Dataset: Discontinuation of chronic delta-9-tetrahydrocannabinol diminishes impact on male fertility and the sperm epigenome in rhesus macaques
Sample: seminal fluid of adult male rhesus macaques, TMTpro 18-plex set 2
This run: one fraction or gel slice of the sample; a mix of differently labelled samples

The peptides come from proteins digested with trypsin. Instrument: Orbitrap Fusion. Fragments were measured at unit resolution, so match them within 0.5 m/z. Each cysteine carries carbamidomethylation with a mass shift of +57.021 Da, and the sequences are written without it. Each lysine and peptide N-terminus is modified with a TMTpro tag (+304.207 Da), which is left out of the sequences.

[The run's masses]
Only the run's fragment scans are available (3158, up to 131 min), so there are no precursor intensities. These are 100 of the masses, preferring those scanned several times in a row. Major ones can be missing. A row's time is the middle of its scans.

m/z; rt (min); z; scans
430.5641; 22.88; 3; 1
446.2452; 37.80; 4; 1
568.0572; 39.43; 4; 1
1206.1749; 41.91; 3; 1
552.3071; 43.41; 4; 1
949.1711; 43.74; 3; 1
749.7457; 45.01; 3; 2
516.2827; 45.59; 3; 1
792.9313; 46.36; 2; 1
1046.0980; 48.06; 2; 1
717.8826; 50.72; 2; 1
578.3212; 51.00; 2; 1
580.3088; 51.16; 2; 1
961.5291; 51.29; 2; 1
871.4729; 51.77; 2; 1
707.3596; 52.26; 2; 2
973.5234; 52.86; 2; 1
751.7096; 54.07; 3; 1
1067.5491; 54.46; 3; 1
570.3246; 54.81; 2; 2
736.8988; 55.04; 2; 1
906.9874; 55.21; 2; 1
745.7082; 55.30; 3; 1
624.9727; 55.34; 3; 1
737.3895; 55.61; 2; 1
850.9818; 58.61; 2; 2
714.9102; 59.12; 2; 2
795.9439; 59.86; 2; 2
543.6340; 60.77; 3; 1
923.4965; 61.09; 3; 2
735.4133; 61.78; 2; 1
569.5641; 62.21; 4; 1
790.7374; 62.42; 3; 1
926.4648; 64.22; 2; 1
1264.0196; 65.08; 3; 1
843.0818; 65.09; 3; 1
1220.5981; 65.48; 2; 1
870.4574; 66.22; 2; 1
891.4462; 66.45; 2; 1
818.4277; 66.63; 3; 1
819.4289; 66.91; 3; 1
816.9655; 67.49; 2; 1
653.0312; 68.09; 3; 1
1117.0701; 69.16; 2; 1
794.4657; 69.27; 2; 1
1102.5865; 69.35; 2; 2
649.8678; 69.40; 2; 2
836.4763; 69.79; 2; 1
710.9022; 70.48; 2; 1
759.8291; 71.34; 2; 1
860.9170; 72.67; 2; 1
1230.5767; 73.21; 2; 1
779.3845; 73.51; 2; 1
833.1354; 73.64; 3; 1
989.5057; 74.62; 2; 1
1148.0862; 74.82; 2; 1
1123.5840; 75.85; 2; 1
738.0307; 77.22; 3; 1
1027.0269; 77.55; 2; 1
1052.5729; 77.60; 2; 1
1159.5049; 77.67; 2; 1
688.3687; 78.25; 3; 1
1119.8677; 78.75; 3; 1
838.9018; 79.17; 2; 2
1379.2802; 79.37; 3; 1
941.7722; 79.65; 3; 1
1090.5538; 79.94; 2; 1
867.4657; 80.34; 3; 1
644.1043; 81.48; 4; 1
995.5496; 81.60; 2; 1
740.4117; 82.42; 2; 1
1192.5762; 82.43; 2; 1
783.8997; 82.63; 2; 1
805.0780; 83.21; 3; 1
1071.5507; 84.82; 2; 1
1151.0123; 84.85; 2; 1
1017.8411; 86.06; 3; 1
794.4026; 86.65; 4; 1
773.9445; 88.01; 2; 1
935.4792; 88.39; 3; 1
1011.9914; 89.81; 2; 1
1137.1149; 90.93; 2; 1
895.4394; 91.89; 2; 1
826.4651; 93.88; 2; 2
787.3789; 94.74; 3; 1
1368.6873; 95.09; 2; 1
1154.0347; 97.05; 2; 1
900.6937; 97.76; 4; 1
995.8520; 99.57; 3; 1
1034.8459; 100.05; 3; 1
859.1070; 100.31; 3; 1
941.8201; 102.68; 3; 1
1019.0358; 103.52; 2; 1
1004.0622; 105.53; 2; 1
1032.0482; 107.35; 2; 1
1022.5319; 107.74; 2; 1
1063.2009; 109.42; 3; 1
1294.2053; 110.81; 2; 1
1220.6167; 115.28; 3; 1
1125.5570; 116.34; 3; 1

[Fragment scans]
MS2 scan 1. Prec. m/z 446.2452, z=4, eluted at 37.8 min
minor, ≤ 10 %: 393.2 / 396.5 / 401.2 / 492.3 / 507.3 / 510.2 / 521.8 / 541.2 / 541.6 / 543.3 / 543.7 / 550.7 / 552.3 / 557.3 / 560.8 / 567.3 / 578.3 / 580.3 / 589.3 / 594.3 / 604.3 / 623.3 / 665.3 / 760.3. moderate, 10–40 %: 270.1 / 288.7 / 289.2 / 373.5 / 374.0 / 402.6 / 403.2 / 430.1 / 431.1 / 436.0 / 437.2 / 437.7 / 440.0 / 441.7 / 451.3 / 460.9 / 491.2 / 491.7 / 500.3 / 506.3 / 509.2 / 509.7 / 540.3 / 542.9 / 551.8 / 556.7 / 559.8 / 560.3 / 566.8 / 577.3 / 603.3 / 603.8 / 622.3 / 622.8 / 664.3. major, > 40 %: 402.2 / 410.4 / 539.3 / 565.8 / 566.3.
Top hit: SGGASHSELIHNLR
Reliability: very high, 99%
Protein: Protein-L-isoaspartate O-methyltransferase (PCMT1, F7GFV8)
Annotated peaks: 402.2 is y_3; 539.3 is y_4; 491.2 is y_8^2+; 559.8 is y_9^2+; 603.3 is y_10^2+; 402.6 is y_10^3+; 506.3 is b_3; 577.3 is b_4; 664.3 is b_5; 401.2 is b_6^2+; 509.2 is b_8^2+; 565.8 is b_9^2+; 622.3 is b_10^2+; 550.7 is y_9-H2O^2+; 594.3 is y_10-H2O^2+; 507.3 is b_3 iso1; 540.3 is y_4 iso1; 578.3 is b_4 iso1; 665.3 is b_5 iso1

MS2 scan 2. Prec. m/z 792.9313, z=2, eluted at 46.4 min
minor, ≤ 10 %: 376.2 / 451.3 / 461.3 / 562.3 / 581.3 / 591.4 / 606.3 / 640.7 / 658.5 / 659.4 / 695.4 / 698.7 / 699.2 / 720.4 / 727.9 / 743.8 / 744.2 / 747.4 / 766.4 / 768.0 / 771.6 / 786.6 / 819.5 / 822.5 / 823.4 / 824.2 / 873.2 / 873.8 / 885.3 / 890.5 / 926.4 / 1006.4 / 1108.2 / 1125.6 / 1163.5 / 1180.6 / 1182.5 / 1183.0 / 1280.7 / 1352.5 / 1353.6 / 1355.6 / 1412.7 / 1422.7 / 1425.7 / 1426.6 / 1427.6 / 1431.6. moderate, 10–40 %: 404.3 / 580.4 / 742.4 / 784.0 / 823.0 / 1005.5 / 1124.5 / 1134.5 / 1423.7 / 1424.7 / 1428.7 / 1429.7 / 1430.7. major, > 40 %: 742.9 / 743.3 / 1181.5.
Top hit: VGPTCADEK
Reliability: very high, 99%
Protein: Agrin (AGRN, A0A1D5QLN8)
Annotated peaks: 451.3 is y_1; 580.4 is y_2; 695.4 is y_3; 766.4 is y_4; 926.4 is y_5; 1124.5 is y_7; 1181.5 is y_8; 591.4 is y_8^2+; 404.3 is b_1; 461.3 is b_2; 819.5 is b_5; 890.5 is b_6; 1005.5 is b_7; 1134.5 is b_8; 562.3 is y_2-H2O; 1163.5 is y_8-H2O; 376.2 is a_1; 784.0 is parent-H2O^2+; 581.3 is y_2 iso1; 1006.4 is b_7 iso1; 1125.6 is y_7 iso1; 1182.5 is y_8 iso1

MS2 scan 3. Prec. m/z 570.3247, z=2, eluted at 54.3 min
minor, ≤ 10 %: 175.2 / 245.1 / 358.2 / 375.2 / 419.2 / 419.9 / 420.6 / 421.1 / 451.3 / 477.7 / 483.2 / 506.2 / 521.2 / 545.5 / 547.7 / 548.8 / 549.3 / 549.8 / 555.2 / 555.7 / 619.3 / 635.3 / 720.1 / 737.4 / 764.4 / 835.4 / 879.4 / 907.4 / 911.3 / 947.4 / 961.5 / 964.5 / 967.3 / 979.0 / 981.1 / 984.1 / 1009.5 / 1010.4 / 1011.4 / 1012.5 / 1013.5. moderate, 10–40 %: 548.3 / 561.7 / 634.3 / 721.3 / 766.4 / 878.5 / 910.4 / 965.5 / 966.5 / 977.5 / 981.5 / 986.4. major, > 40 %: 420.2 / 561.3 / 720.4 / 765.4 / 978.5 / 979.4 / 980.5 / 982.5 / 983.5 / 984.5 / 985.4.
Top hit: DTLMISR
Reliability: very high, 99%
Protein: Ig-like domain-containing protein (F7HL06)
Annotated peaks: 375.2 is y_3; 506.2 is y_4; 619.3 is y_5; 720.4 is y_6; 420.2 is b_1; 521.2 is b_2; 634.3 is b_3; 765.4 is b_4; 878.5 is b_5; 965.5 is b_6; 358.2 is y_3-NH3; 947.4 is b_6-H2O; 737.4 is a_4; 561.3 is parent-H2O^2+; 635.3 is b_3 iso1; 721.3 is y_6 iso1; 766.4 is b_4 iso1; 879.4 is b_5 iso1; 966.5 is b_6 iso1

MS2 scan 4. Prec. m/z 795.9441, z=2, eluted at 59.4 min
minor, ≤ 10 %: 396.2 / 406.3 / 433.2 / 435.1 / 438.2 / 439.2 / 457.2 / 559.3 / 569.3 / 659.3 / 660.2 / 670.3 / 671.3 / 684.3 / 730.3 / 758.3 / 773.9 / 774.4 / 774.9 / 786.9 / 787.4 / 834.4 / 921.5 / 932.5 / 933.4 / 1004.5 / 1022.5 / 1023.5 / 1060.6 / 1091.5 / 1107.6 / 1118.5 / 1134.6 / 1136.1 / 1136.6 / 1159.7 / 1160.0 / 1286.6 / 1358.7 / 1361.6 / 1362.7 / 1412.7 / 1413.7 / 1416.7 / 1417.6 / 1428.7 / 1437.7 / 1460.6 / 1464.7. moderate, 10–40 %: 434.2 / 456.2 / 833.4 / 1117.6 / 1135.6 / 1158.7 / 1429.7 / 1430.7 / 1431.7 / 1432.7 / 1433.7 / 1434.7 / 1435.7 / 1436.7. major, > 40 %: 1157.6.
Top hit: EPQVYTLPPSR
Reliability: very high, 99%
Protein: IGHG1*03 (IGHG1, A0AA48P936)
Annotated peaks: 456.2 is y_4; 569.3 is y_5; 670.3 is y_6; 833.4 is y_7; 932.5 is y_8; 1157.6 is y_10; 434.2 is b_1; 659.3 is b_3; 758.3 is b_4; 921.5 is b_5; 1022.5 is b_6; 1135.6 is b_7; 1416.7 is b_10; 439.2 is y_4-NH3; 1004.5 is b_6-H2O; 1117.6 is b_7-H2O; 406.3 is a_1; 1107.6 is a_7; 786.9 is parent-H2O^2+; 435.1 is b_1 iso1; 457.2 is y_4 iso1; 660.2 is b_3 iso1; 671.3 is y_6 iso1; 834.4 is y_7 iso1; 933.4 is y_8 iso1; 1023.5 is b_6 iso1; 1158.7 is y_10 iso1; 1417.6 is b_10 iso1

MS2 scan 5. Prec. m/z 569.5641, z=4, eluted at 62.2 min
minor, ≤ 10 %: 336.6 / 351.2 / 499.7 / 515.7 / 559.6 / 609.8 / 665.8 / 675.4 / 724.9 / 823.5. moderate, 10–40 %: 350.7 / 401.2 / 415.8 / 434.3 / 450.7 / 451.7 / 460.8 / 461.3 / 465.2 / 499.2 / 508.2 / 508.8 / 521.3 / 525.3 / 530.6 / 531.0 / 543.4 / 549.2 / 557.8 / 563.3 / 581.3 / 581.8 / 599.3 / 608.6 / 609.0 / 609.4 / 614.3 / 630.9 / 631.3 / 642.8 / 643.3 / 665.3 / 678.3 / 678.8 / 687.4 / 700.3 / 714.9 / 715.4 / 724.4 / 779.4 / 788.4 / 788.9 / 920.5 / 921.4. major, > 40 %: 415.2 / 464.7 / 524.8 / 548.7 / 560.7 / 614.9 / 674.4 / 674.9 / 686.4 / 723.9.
Top hit: EEHEVSVLGAPHSTILPR
Reliability: very high, 99%
Protein: Interferon induced transmembrane protein 3 (LOC697687, A0A5F7ZFV2)
Annotated peaks: 599.3 is y_5; 686.4 is y_6; 823.5 is y_7; 920.5 is y_8; 524.8 is y_10^2+; 581.3 is y_11^2+; 630.9 is y_12^2+; 674.4 is y_13^2+; 723.9 is y_14^2+; 788.4 is y_15^2+; 434.3 is b_1; 563.3 is b_2; 700.3 is b_3; 415.2 is b_4^2+; 464.7 is b_5^2+; 508.2 is b_6^2+; 557.8 is b_7^2+; 642.8 is b_9^2+; 678.3 is b_10^2+; 350.7 is b_3^2+ or y_10^3+; 687.4 is y_6 iso1

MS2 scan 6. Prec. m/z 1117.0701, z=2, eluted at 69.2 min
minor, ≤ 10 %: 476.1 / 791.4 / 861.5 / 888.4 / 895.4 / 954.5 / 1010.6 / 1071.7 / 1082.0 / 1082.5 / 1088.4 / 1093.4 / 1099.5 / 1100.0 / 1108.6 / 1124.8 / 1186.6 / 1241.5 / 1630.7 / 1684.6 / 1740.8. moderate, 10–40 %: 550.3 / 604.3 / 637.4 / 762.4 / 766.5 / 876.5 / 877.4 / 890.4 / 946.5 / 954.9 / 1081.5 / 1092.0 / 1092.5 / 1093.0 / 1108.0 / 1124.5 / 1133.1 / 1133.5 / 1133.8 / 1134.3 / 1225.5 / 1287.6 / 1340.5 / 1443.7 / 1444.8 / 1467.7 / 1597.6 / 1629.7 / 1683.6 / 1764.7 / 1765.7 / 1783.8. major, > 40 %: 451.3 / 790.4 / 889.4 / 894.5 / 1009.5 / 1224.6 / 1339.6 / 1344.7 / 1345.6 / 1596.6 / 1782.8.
Top hit: GNQWVGYDDQESVK
Reliability: very high, 99%
Protein: Chitinase-3-like protein 1 (EGK_01783, A0A8J8YDZ9)
Annotated peaks: 451.3 is y_1; 550.3 is y_2; 637.4 is y_3; 766.5 is y_4; 894.5 is y_5; 1009.5 is y_6; 1124.5 is y_7; 1287.6 is y_8; 1344.7 is y_9; 1443.7 is y_10; 1629.7 is y_11; 476.1 is b_2; 604.3 is b_3; 790.4 is b_4; 889.4 is b_5; 946.5 is b_6; 1224.6 is b_8; 1339.6 is b_9; 1467.7 is b_10; 1596.6 is b_11; 1683.6 is b_12; 1782.8 is b_13; 876.5 is y_5-H2O; 877.4 is y_5-NH3; 1740.8 is y_12-NH3; 1092.5 is b_7-NH3; 1764.7 is b_13-H2O; 762.4 is a_4; 861.5 is a_5; 1081.5 is a_7; 1108.0 is parent-H2O^2+; 791.4 is b_4 iso1; 890.4 is b_5 iso1; 895.4 is y_5 iso1; 1010.6 is y_6 iso1; 1225.5 is b_8 iso1; 1340.5 is b_9 iso1; 1345.6 is y_9 iso1; 1444.8 is y_10 iso1; 1597.6 is b_11 iso1; 1630.7 is y_11 iso1; 1684.6 is b_12 iso1; 1783.8 is b_13 iso1

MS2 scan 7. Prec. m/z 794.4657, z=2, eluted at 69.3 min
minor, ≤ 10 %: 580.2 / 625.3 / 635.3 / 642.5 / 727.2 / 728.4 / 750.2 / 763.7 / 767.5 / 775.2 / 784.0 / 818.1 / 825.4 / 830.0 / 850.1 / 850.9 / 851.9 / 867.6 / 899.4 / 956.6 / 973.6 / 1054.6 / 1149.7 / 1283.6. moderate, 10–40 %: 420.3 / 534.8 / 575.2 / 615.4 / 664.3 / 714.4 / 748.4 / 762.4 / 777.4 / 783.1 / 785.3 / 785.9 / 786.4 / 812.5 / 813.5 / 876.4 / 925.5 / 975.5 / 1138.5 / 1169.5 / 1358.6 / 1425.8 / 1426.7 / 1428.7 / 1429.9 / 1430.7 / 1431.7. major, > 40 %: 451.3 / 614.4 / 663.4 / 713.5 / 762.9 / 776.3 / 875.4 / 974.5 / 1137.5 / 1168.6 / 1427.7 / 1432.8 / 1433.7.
Top hit: DNELVVYK
Reliability: very high, 99%
Protein: Pentraxin family member (APCS, F7H1V9)
Annotated peaks: 451.3 is y_1; 614.4 is y_2; 713.5 is y_3; 812.5 is y_4; 925.5 is y_5; 1054.6 is y_6; 1168.6 is y_7; 420.3 is b_1; 663.4 is b_3; 776.3 is b_4; 875.4 is b_5; 974.5 is b_6; 1137.5 is b_7; 956.6 is b_6-H2O; 635.3 is a_3; 748.4 is a_4; 785.3 is parent-H2O^2+; 615.4 is y_2 iso1; 664.3 is b_3 iso1; 714.4 is y_3 iso1; 777.4 is b_4 iso1; 813.5 is y_4 iso1; 876.4 is b_5 iso1; 975.5 is b_6 iso1; 1138.5 is b_7 iso1; 1169.5 is y_7 iso1

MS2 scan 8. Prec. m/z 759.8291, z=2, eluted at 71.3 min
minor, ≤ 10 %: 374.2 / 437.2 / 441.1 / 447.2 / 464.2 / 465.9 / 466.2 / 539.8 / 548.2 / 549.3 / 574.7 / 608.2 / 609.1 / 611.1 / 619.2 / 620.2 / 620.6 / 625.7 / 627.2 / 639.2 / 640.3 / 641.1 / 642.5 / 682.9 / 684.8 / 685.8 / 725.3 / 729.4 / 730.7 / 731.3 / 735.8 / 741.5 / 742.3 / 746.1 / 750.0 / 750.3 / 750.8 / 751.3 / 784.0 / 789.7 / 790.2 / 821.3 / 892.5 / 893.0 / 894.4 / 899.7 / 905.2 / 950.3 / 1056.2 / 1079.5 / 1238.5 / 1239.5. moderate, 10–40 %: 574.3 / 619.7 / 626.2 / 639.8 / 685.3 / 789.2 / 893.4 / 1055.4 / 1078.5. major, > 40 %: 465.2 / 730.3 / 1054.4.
Top hit: CPPAYGQCMM
Reliability: very high, 99%
Protein: WAP four-disulfide core domain protein 5 (SLPI, A0A5F7ZQ54)
Annotated peaks: 441.1 is y_3; 626.2 is y_5; 789.2 is y_6; 1054.4 is y_9; 465.2 is b_1; 730.3 is b_4; 893.4 is b_5; 950.3 is b_6; 1078.5 is b_7; 1238.5 is b_8; 437.2 is a_1; 750.8 is parent-H2O^2+; 627.2 is y_5 iso1; 894.4 is b_5 iso1; 1055.4 is y_9 iso1; 1079.5 is b_7 iso1; 1239.5 is b_8 iso1

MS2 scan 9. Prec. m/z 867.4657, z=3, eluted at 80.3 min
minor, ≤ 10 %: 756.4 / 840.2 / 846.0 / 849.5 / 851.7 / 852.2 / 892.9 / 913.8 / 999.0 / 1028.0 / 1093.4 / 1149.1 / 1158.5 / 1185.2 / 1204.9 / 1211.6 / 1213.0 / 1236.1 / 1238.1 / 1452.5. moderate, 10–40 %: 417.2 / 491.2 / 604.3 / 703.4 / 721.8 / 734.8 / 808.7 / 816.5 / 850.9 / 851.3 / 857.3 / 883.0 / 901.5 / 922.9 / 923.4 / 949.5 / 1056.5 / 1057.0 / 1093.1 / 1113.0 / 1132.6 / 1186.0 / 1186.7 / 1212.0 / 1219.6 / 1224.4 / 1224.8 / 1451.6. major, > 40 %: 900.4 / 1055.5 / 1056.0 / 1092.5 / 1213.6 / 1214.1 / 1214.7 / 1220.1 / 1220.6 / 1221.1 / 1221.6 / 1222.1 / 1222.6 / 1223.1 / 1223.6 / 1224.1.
Top hit: ADLVLSTQPGREEGSPLELER
Reliability: very high, 99%
Protein: Amino acid transporter heavy chain SLC3A2 (EGK_06090, G7NCR8)
Annotated peaks: 417.2 is y_3; 756.4 is y_6; 900.4 is y_8; 1158.5 is y_10; 734.8 is y_13^2+; 849.5 is y_15^2+; 892.9 is y_16^2+; 949.5 is y_17^2+; 999.0 is y_18^2+; 1055.5 is y_19^2+; 1113.0 is y_20^2+; 491.2 is b_2; 604.3 is b_3; 703.4 is b_4; 816.5 is b_5; 1132.6 is b_8; 721.8 is b_11^2+; 850.9 is b_13^2+; 922.9 is b_15^2+; 1028.0 is b_17^2+; 1092.5 is b_18^2+; 1149.1 is b_19^2+; 1214.1 is b_20^2+; 1211.6 is b_9-H2O; 901.5 is y_8 iso1

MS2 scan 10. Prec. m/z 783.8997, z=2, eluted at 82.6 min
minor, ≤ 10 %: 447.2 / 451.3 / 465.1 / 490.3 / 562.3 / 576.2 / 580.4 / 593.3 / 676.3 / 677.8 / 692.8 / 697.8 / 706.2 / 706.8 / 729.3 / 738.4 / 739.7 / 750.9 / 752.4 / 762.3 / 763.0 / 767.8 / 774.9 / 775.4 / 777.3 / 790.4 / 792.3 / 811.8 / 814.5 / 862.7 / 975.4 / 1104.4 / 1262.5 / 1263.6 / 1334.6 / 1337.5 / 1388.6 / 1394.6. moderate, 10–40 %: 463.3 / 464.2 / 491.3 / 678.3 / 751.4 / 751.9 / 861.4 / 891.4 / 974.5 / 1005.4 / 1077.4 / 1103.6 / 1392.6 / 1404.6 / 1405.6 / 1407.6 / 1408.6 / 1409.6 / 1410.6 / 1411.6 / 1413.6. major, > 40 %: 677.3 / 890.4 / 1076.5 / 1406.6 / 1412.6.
Top hit: WADIALECER
Reliability: very high, 99%
Protein: Alpha-amylase (AMY2B, H9EX43)
Annotated peaks: 464.2 is y_3; 593.3 is y_4; 706.2 is y_5; 777.3 is y_6; 890.4 is y_7; 1005.4 is y_8; 1076.5 is y_9; 491.3 is b_1; 562.3 is b_2; 677.3 is b_3; 790.4 is b_4; 861.4 is b_5; 974.5 is b_6; 1103.6 is b_7; 1263.6 is b_8; 1392.6 is b_9; 447.2 is y_3-NH3; 576.2 is y_4-NH3; 463.3 is a_1; 774.9 is parent-H2O^2+; 465.1 is y_3 iso1; 891.4 is y_7 iso1; 975.4 is b_6 iso1; 1077.4 is y_9 iso1; 1104.4 is b_7 iso1

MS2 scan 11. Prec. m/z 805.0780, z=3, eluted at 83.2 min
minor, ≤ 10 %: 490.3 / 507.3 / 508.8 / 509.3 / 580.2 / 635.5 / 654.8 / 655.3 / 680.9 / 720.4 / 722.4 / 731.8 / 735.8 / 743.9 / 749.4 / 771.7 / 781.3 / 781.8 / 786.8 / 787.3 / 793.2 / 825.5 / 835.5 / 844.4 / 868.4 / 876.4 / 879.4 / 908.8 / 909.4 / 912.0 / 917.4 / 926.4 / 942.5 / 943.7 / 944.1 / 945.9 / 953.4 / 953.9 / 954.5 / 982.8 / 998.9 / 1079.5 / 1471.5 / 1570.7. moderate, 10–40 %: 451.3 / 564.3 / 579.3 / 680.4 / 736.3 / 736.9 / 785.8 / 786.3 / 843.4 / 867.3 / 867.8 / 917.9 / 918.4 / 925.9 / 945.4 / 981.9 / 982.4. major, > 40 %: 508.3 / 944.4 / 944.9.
Top hit: GEADAMSLDGGYVYTAGK
Reliability: very high, 99%
Protein: Lactotransferrin (LTF, F7BYZ5)
Annotated peaks: 451.3 is y_1; 508.3 is y_2; 579.3 is y_3; 680.4 is y_4; 843.4 is y_5; 942.5 is y_6; 926.4 is y_15^2+; 879.4 is b_6; 1079.5 is b_8; 654.8 is b_11^2+; 736.3 is b_12^2+; 1570.7 is b_13; 785.8 is b_13^2+; 867.3 is b_14^2+; 918.4 is b_15^2+; 982.4 is b_17^2+; 490.3 is y_2-H2O; 825.5 is y_5-H2O; 908.8 is b_15-H2O^2+; 944.4 is b_16-H2O^2+; 720.4 is a_5; 580.2 is y_3 iso1; 844.4 is y_5 iso1

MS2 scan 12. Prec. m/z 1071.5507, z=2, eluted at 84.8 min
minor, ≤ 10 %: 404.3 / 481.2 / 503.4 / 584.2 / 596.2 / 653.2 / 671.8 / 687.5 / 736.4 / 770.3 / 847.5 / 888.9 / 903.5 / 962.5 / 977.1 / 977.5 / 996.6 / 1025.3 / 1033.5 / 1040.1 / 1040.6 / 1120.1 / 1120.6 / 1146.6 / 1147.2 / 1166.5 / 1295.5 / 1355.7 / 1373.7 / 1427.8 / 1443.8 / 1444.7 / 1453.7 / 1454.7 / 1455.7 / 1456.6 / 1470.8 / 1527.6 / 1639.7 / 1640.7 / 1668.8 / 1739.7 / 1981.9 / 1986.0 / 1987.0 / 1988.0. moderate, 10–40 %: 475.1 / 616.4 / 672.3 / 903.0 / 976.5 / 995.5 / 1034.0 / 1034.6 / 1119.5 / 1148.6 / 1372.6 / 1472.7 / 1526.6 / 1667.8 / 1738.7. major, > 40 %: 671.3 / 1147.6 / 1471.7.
Top hit: VVIACEGNPQVPVHFDG
Reliability: very high, 99%
Protein: Ribonuclease 4 (RAB1, W0UVA6)
Annotated peaks: 475.1 is y_4; 671.3 is y_6; 770.3 is y_7; 995.5 is y_9; 1166.5 is y_11; 1295.5 is y_12; 1455.7 is y_13; 1526.6 is y_14; 1639.7 is y_15; 1738.7 is y_16; 404.3 is b_1; 503.4 is b_2; 616.4 is b_3; 687.5 is b_4; 847.5 is b_5; 976.5 is b_6; 1033.5 is b_7; 1147.6 is b_8; 1372.6 is b_10; 1471.7 is b_11; 1667.8 is b_13; 903.0 is b_14^2+; 1034.0 is b_16^2+; 653.2 is y_6-H2O; 1355.7 is b_10-NH3; 1453.7 is b_11-H2O; 1454.7 is b_11-NH3; 1119.5 is a_8; 1443.8 is a_11; 996.6 is y_9 iso1; 1148.6 is b_8 iso1; 1373.7 is b_10 iso1; 1456.6 is y_13 iso1; 1472.7 is b_11 iso1; 1527.6 is y_14 iso1; 1640.7 is y_15 iso1; 1668.8 is b_13 iso1; 1739.7 is y_16 iso1

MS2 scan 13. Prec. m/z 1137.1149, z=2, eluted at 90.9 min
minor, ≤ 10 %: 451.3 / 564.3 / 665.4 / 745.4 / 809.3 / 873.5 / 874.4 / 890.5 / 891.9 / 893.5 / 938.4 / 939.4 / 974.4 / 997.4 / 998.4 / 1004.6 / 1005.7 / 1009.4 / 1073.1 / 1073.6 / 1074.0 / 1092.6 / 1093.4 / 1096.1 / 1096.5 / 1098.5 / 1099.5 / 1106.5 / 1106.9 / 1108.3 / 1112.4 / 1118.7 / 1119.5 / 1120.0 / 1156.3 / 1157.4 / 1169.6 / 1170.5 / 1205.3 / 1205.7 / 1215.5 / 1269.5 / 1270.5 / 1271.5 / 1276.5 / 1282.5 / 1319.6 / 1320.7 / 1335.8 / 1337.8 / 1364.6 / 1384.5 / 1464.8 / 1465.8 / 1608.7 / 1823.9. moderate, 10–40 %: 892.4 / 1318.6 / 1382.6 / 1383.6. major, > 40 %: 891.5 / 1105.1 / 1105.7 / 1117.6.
Top hit: M[Oxidation]EEVEAM[Oxidation]LLPETLK
Reliability: very high, 99%
Protein: Serpin family A member 3 (SERPINA3, F6SL92)
Annotated peaks: 451.3 is y_1; 564.3 is y_2; 665.4 is y_3; 891.5 is y_5; 1004.6 is y_6; 1117.6 is y_7; 1335.8 is y_9; 1464.8 is y_10; 809.3 is b_4; 938.4 is b_5; 1009.4 is b_6; 1156.3 is b_7; 1269.5 is b_8; 1382.6 is b_9; 1608.7 is b_11; 873.5 is y_5-H2O; 874.4 is y_5-NH3; 1318.6 is y_9-NH3; 1364.6 is b_9-H2O; 1005.7 is y_6 iso1; 1118.7 is y_7 iso1; 1270.5 is b_8 iso1; 1319.6 is y_9-NH3 iso1; 1383.6 is b_9 iso1; 1465.8 is y_10 iso1

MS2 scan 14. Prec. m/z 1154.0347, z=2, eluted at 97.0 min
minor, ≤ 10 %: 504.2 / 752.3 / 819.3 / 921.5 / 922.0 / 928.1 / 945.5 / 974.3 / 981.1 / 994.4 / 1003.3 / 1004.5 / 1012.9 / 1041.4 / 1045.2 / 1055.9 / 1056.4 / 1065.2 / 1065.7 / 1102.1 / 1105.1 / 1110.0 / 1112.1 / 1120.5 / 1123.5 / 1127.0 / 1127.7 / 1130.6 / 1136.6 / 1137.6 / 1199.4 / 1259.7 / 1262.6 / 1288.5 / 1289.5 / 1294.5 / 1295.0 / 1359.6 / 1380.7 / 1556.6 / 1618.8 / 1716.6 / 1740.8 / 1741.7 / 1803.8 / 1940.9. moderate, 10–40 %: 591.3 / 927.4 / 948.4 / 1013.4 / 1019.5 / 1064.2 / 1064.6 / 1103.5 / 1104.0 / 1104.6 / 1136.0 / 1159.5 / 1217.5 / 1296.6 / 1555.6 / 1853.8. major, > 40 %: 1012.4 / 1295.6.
Top hit: AQSPMEAEFPYGQLSTSC
Reliability: very high, 99%
Protein: Dipeptidase 3 (DPEP3, F7G4B9)
Annotated peaks: 752.3 is y_7; 1012.4 is y_9; 1159.5 is y_10; 1288.5 is y_11; 1359.6 is y_12; 1716.6 is y_15; 1803.8 is y_16; 504.2 is b_2; 591.3 is b_3; 819.3 is b_5; 948.4 is b_6; 1019.5 is b_7; 1295.6 is b_9; 1555.6 is b_11; 1740.8 is b_13; 1853.8 is b_14; 1940.9 is b_15; 994.4 is y_9-H2O; 1130.6 is b_8-H2O; 1120.5 is a_8; 1289.5 is y_11 iso1; 1296.6 is b_9 iso1; 1556.6 is b_11 iso1; 1741.7 is b_13 iso1

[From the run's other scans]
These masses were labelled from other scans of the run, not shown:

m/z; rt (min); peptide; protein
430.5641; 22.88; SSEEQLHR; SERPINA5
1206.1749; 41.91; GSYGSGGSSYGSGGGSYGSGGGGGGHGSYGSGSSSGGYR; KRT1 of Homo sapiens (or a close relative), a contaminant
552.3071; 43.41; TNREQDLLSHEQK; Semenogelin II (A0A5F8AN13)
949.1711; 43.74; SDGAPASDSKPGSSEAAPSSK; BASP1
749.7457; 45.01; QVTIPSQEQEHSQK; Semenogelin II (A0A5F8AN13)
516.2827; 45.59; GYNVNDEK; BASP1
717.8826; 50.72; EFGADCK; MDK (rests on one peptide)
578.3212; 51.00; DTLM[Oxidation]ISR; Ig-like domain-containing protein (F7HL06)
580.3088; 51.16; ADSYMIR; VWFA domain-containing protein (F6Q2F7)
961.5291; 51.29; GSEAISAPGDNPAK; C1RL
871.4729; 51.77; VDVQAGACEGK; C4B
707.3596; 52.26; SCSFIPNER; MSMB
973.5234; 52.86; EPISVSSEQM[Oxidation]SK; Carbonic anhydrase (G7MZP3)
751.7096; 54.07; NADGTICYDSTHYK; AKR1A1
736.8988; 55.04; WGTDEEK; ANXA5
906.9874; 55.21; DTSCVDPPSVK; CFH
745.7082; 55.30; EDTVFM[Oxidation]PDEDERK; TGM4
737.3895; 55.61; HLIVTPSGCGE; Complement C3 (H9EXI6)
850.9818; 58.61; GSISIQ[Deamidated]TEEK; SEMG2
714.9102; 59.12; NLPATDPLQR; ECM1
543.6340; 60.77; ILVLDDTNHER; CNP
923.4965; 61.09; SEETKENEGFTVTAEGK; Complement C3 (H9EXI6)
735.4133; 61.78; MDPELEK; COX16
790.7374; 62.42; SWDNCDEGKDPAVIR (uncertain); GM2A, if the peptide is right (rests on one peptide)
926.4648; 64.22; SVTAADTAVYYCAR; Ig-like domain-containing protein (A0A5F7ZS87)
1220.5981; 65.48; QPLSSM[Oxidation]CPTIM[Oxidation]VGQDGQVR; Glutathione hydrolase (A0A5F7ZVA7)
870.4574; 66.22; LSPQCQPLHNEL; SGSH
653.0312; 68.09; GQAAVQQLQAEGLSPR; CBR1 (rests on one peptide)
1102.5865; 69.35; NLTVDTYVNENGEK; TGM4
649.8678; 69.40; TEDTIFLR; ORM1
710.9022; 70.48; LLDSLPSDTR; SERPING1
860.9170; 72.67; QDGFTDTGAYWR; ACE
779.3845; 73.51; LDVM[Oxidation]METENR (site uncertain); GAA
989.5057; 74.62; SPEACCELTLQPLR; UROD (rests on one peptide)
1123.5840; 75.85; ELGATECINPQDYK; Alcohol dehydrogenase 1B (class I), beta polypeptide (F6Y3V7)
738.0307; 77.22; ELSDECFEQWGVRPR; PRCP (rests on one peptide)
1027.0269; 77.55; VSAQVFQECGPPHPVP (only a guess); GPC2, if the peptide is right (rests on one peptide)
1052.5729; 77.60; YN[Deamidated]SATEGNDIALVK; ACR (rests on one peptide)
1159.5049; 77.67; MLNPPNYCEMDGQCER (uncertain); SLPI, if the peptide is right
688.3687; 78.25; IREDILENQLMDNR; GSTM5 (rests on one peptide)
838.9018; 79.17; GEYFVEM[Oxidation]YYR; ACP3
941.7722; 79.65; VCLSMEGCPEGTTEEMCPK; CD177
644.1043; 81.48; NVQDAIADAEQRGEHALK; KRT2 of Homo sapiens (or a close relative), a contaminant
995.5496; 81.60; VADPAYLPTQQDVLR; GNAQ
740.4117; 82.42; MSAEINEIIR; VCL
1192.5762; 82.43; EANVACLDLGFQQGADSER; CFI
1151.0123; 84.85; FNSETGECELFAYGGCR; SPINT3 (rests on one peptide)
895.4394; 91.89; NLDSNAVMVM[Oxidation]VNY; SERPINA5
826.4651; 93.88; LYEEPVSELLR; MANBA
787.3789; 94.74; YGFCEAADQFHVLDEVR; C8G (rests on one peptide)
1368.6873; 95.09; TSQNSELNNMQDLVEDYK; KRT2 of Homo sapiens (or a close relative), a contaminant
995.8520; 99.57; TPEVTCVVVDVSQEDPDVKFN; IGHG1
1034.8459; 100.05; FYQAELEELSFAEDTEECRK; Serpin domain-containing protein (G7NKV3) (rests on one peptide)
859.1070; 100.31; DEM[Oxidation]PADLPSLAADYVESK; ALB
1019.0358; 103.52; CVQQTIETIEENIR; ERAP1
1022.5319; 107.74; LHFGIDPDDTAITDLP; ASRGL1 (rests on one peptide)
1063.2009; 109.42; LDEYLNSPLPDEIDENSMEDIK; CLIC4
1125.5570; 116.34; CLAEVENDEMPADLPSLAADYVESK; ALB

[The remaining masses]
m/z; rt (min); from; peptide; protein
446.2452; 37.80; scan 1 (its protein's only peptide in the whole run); SGGASHSELIHNLR; PCMT1 (rests on one peptide)
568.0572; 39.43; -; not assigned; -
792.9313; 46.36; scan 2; VGPTCADEK; AGRN
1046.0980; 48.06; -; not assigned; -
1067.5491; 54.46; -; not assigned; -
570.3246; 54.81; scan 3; DTLMISR; Ig-like domain-containing protein (F7HL06)
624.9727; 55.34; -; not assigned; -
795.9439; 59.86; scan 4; EPQVYTLPPSR; IGHG1
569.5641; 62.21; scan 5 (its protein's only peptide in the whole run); EEHEVSVLGAPHSTILPR; Interferon induced transmembrane protein 3 (A0A5F7ZFV2) (rests on one peptide)
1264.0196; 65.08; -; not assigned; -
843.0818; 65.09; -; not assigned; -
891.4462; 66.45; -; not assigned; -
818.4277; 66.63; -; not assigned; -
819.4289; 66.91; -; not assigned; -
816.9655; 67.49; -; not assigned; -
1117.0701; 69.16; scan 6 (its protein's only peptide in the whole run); GNQWVGYDDQESVK; Chitinase-3-like protein 1 (A0A8J8YDZ9) (rests on one peptide)
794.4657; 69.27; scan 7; DNELVVYK; APCS
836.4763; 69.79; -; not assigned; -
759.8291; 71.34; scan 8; CPPAYGQCMM; SLPI
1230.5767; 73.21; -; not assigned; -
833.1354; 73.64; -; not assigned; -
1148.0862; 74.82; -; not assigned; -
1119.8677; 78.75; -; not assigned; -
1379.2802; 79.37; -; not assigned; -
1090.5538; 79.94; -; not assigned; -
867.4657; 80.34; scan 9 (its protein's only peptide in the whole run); ADLVLSTQPGREEGSPLELER; Amino acid transporter heavy chain SLC3A2 (G7NCR8) (rests on one peptide)
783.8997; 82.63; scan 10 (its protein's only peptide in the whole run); WADIALECER; AMY2B (rests on one peptide)
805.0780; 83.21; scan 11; GEADAMSLDGGYVYTAGK; LTF
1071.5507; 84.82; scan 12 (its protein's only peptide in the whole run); VVIACEGNPQVPVHFDG; RAB1 (rests on one peptide)
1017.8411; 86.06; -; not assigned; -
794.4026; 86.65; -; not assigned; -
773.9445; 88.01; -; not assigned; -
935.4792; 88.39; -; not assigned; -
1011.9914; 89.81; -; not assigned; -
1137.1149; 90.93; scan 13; M[Oxidation]EEVEAM[Oxidation]LLPETLK; SERPINA3
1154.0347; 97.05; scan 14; AQSPMEAEFPYGQLSTSC; DPEP3
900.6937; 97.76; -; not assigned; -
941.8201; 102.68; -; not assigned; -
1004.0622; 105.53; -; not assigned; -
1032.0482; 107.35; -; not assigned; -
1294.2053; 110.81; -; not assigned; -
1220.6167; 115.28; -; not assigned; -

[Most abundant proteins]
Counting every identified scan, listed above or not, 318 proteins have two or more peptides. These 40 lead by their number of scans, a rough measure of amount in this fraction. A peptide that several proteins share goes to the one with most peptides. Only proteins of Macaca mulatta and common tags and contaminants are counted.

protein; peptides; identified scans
Albumin (ALB, Q28522); 41; 193
Protein-glutamine gamma-glutamyltransferase 4 (TGM4, A0A5F8AHV0); 30; 100
Semenogelin II (A0A5F8AN13); 55; 76
Glutathione hydrolase (LOC700936, A0A5F7ZVA7); 14; 45
Serpin family A member 3 (SERPINA3, F6SL92); 10; 45
WAP four-disulfide core domain protein 5 (SLPI, A0A5F7ZQ54); 6; 35
Semenogelin-2 (SEMG2, Q95196); 18; 31
Cysteine-rich secretory protein 1 (CRISP1, Q9XSD3); 5; 25
Extracellular matrix protein 1 (ECM1, A0A5K1UPK1); 16; 20
Complement C3 (C3, H9EXI6); 12; 20
Lactotransferrin (LTF, F7BYZ5); 12; 19
Clusterin (CLU, A0A5F7ZJ02); 10; 18
Ig-like domain-containing protein (F7HL06); 7; 16
Serpin family A member 5 (SERPINA5, A0A5F8AF89); 10; 15
Lysozyme C (LYZ, P30201); 5; 15
CD177 molecule (CD177, F7H098); 3; 15
Ig-like domain-containing protein (EGK_21453, G8F172); 4; 14
IGKV1-25*01 (IGKV1-25, A0AA48P8S7); 4; 14
Antithrombin-III (SERPINC1, A0N066); 3; 14
Keratin, type II cytoskeletal 2 epidermal (KRT2, P35908, Homo sapiens), a common contaminant; 11; 13
Keratin, type II cytoskeletal 1 (KRT1, P04264, Homo sapiens), a common contaminant; 9; 13
IGHG1*03 (IGHG1, A0AA48P936); 5; 13
Serotransferrin (TF, F7DHR8); 9; 11
Interleukin-1 receptor type 2 (EGK_05626, A0A8J8XTE9); 5; 11
NPC intracellular cholesterol transporter 2 (NPC2, I0FNJ1); 2; 11
Lysosomal alpha-glucosidase (GAA, F7AD90); 5; 10
Cathepsin B (CTSB, A0A5F7ZQG5); 5; 10
Phosphoglycerate kinase (PGK2, F7H0D2); 5; 10
Epididymal protein 3B (EDDM3B, F7G6N7); 4; 10
Complement C2 (C2, F6YJW2); 9; 9
Complement C4-B preproprotein (C4B, H9YW54); 7; 9
Dipeptidyl peptidase 4 (DPP4, F6VRB0); 7; 9
Polymeric immunoglobulin receptor (PIGR, F6WY82); 7; 9
acid phosphatase (ACP3, F7FVP6); 7; 9
Attractin (ATRN, F6X837); 8; 8
Brain abundant membrane attached signal protein 1 (BASP1, H9ERL9); 8; 8
Complement factor H (CFH, H9H3P6); 7; 8
hexokinase (EGK_19775, G7N2A3); 7; 8
Phosphatidylethanolamine binding protein 4 (PEBP4, F6S0N0); 7; 8
Cystatin-C (CST3, O19092); 6; 8